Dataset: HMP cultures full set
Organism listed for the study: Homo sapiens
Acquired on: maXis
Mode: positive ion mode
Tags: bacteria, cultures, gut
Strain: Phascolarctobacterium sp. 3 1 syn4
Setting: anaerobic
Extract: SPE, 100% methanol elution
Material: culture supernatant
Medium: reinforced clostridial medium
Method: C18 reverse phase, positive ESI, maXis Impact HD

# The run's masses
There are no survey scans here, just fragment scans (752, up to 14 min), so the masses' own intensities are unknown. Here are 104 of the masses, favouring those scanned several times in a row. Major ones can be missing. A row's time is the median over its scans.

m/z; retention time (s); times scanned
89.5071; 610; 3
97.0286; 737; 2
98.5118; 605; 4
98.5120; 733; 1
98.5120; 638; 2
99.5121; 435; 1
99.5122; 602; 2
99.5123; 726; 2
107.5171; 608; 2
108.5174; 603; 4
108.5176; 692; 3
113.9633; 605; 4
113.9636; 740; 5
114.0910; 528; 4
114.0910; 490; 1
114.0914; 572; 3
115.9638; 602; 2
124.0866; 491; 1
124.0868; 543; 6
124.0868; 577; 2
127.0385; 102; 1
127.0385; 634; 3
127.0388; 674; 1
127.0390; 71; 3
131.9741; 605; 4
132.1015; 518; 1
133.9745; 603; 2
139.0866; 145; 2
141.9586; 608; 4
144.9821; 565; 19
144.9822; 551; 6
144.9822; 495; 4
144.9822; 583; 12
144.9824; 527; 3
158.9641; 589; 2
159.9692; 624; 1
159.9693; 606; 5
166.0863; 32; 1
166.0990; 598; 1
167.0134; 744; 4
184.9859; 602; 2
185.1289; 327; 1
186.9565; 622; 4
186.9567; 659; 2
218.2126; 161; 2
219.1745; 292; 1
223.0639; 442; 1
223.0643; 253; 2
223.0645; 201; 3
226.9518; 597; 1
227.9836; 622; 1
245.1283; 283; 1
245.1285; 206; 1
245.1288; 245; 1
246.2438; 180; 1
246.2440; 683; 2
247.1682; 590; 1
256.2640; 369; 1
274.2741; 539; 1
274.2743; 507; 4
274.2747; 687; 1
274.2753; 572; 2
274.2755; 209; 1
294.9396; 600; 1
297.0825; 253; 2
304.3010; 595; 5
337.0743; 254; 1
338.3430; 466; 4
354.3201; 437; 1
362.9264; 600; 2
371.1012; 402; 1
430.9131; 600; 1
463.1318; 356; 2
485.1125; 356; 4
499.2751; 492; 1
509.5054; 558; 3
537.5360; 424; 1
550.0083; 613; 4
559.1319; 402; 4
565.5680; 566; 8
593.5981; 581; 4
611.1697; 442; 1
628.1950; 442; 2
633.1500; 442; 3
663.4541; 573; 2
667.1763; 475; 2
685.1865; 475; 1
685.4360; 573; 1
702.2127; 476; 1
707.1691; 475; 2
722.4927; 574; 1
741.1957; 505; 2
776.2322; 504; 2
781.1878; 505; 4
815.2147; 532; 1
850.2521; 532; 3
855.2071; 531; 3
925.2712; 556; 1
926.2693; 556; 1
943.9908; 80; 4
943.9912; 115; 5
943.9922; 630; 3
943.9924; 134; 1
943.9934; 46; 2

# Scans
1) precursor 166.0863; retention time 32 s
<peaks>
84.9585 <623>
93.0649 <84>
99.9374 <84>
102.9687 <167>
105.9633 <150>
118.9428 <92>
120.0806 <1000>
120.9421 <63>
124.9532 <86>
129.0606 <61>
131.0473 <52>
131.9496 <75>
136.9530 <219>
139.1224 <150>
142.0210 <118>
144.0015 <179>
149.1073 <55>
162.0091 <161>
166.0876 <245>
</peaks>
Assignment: Likely formula C9H11NO2 ([M+H]+, ion C9H12NO2+). Some main peaks are unassigned, so the spectrum may be mixed.

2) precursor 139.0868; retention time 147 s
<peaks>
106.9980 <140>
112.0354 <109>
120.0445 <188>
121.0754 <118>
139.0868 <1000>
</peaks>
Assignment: Likely formula C7H10N2O ([M+H]+, ion C7H11N2O+).

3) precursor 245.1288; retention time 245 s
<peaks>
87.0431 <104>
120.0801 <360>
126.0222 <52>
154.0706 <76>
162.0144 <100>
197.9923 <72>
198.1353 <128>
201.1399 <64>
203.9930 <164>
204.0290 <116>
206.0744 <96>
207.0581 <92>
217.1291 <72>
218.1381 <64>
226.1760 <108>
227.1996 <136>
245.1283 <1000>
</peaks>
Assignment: Likely formula C14H16N2O2 ([M+H]+, ion C14H17N2O2+).

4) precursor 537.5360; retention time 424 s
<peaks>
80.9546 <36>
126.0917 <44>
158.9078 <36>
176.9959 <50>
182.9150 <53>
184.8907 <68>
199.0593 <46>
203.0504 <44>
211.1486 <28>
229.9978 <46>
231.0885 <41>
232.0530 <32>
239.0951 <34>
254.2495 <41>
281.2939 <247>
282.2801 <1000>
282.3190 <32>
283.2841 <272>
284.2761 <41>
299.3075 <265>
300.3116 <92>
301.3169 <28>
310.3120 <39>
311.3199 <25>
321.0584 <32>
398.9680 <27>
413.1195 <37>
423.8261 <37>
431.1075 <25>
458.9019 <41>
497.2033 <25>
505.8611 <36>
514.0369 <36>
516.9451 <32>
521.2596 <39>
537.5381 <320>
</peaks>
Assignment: Likely formula C34H68N2O2 ([M+H]+, ion C34H69N2O2+). A better scan would help confirm this.
Peaks:
  126.0917: C7H12NO+
  281.2939: C18H37N2+
  282.2801: C18H36NO+
  537.5381: C34H69N2O2+ (precursor)
Possible structures for C34H68N2O2 [M+H]+ (probability):
  21% N-[2-(hexadecanoylamino)ethyl]hexadecanamide, CCCCCCCCCCCCCCCC(=O)NCCNC(=O)CCCCCCCCCCCCCCC
  4% 2-hexyl-N-[2-(2-hexyldecanoylamino)ethyl]decanamide, CCCCCCCCC(CCCCCC)C(=O)NCCNC(=O)C(CCCCCC)CCCCCCCC
  75% not listed

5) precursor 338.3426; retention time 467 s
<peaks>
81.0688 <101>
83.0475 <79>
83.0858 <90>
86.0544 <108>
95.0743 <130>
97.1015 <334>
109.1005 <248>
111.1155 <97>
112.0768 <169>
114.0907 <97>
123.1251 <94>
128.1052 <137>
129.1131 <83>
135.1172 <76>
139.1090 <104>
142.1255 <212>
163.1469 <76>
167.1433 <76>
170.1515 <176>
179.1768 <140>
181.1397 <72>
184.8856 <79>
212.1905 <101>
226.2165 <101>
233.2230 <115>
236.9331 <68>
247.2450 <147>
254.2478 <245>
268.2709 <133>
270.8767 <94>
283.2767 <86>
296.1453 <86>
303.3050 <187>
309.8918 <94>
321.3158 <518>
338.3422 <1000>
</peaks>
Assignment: Probably FA 22:1 amide, C22H43NO, as [M+H]+.

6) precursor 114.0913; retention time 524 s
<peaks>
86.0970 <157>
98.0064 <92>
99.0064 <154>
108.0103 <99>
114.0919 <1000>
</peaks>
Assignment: Likely formula C6H11NO ([M+H]+, ion C6H12NO+).

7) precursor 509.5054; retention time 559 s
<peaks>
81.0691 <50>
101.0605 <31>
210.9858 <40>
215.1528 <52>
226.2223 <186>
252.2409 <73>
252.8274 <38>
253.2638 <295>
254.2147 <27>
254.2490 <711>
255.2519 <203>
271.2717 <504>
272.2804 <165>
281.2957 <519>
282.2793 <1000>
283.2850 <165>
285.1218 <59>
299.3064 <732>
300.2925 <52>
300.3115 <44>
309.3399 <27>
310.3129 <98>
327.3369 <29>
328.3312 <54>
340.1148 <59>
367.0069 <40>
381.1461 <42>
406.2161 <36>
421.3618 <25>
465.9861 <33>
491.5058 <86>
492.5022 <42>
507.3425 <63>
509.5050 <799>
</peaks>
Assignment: Likely formula C32H64N2O2 ([M+H]+, ion C32H65N2O2+). Class: Fatty Acyls.
Peaks:
  81.0691: C6H9+
  253.2638: C16H33N2+
  254.2490: C16H32NO+
  271.2717: C16H35N2O+
  281.2957: C18H37N2+
  282.2793: C18H36NO+
  299.3064: C18H39N2O+
  509.5050: C32H65N2O2+ (precursor)
Possible structures for C32H64N2O2 [M+H]+ (probability):
  50% N-[2-(tetradecanoylamino)ethyl]hexadecanamide, CCCCCCCCCCCCCCCC(=O)NCCNC(=O)CCCCCCCCCCCCC
  50% not listed

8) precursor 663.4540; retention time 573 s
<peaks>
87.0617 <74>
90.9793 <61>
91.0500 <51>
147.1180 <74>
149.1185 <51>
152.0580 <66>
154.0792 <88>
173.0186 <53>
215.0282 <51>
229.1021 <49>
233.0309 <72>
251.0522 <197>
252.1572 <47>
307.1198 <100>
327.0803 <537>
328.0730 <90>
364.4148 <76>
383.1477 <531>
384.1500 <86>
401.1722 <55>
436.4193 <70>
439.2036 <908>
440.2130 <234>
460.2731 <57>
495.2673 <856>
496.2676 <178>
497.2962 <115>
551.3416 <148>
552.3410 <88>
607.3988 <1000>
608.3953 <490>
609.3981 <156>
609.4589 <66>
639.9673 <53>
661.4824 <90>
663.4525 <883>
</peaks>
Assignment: Likely formula C42H63O4P ([M+H]+, ion C42H64O4P+).

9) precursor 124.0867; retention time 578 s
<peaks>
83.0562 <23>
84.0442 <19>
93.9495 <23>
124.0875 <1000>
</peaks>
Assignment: Likely formula C6H9N3 ([M+H]+, ion C6H10N3+).

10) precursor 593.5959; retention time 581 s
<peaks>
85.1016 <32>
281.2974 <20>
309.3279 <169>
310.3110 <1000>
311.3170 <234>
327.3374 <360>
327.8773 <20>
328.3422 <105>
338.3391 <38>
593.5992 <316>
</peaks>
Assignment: [M+H]+ of C38H76N2O2; probably CCCCCCCCCCCCCCCCCC(=O)NCCNC(=O)CCCCCCCCCCCCCCCCC or a near isomer. Class: Fatty Acyls.
Peaks:
  309.3279: C20H41N2+
  310.3110: C20H40NO+
  327.3374: C20H43N2O+
  593.5992: C38H77N2O2+ (precursor)

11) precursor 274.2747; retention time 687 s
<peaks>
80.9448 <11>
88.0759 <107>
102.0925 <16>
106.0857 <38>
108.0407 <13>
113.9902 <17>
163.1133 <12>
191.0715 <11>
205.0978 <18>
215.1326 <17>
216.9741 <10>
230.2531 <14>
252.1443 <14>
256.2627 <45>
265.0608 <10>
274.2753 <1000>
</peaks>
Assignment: [M+H]+ of C16H35NO2; a weak lead is Lauryldiethanolamine, CCCCCCCCCCCCN(CCO)CCO or something close to it.
Peaks:
  88.0759: C4H10NO+
  106.0857: C4H12NO2+
  256.2627: C16H34NO+ loss of H2O
  274.2753: C16H36NO2+ (precursor)
Possible structures (probability):
  44% Lauryldiethanolamine, CCCCCCCCCCCCN(CCO)CCO as [M+H]+
  32% Palmitic acid, CCCCCCCCCCCCCCCC(=O)O as [M+NH4]+
  24% not listed

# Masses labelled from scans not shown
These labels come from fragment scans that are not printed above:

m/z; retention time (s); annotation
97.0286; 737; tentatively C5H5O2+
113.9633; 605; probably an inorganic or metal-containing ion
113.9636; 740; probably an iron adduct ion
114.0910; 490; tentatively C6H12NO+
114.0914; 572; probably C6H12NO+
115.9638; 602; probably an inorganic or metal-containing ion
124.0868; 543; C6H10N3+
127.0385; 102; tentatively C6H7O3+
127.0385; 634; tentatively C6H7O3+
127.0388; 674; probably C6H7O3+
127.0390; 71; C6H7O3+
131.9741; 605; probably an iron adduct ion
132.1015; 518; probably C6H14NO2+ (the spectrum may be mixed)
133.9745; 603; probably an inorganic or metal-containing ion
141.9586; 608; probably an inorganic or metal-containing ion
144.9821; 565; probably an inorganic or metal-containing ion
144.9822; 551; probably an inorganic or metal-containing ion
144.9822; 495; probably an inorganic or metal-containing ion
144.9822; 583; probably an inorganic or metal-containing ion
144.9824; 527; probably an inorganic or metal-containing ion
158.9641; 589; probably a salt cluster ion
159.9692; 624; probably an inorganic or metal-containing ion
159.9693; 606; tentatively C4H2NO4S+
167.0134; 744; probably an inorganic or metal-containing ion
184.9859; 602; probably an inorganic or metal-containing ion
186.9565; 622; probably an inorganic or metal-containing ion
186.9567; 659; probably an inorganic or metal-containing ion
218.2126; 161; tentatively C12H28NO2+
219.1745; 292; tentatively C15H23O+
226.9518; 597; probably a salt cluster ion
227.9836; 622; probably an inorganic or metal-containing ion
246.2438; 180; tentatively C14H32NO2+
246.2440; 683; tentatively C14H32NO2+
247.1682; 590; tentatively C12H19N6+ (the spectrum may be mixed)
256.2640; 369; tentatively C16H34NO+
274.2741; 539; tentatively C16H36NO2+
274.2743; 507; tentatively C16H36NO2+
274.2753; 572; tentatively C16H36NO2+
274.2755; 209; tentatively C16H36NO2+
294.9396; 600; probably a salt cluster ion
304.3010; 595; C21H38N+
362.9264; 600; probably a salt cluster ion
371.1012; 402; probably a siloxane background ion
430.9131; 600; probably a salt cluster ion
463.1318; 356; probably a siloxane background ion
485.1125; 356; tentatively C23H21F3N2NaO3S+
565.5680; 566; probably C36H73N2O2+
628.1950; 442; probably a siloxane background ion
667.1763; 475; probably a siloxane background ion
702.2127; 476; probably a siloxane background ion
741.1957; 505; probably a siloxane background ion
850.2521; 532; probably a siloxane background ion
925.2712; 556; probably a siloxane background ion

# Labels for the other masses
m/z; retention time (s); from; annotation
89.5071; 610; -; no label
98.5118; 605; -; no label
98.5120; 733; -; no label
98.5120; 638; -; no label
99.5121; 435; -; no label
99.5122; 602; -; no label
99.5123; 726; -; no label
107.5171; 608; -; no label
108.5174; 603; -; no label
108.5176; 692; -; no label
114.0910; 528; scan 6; probably C6H11NO [M+H]+
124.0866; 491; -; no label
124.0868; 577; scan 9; probably C6H9N3 [M+H]+
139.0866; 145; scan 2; probably C7H10N2O [M+H]+
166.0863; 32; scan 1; probably C9H11NO2 [M+H]+ (the spectrum may be mixed)
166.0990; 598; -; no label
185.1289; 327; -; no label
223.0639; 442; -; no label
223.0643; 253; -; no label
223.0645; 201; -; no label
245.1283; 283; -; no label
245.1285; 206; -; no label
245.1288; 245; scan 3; probably C14H16N2O2 [M+H]+
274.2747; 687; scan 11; tentatively Lauryldiethanolamine or an isomer, C16H35NO2 [M+H]+, usually a lab contaminant
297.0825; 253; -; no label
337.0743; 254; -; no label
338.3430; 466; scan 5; likely FA 22:1 amide, C22H43NO [M+H]+, usually a lab contaminant
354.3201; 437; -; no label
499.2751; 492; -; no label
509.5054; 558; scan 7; probably C32H64N2O2 [M+H]+
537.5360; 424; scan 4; probably C34H68N2O2 [M+H]+
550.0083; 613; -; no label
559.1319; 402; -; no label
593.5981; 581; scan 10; likely CCCCCCCCCCCCCCCCCC(=O)NCCNC(=O)CCCCCCCCCCCCCCCCC or an isomer, C38H76N2O2 [M+H]+, usually a lab contaminant
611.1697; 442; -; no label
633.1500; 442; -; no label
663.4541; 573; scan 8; probably C42H63O4P [M+H]+
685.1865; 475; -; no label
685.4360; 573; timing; probably [M+Na]+ of the molecule that gives 663.4541 (C42H63O4P)
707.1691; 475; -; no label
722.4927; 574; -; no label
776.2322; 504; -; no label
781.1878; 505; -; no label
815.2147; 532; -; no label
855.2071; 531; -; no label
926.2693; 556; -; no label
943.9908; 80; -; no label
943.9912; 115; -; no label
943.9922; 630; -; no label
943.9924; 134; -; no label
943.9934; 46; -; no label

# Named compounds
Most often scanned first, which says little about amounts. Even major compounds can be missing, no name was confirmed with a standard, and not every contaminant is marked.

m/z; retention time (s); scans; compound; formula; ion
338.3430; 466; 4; likely FA 22:1 amide, usually a lab contaminant; C22H43NO; [M+H]+
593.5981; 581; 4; likely CCCCCCCCCCCCCCCCCC(=O)NCCNC(=O)CCCCCCCCCCCCCCCCC or an isomer, usually a lab contaminant; C38H76N2O2; [M+H]+
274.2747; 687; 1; tentatively Lauryldiethanolamine or an isomer, usually a lab contaminant; C16H35NO2; [M+H]+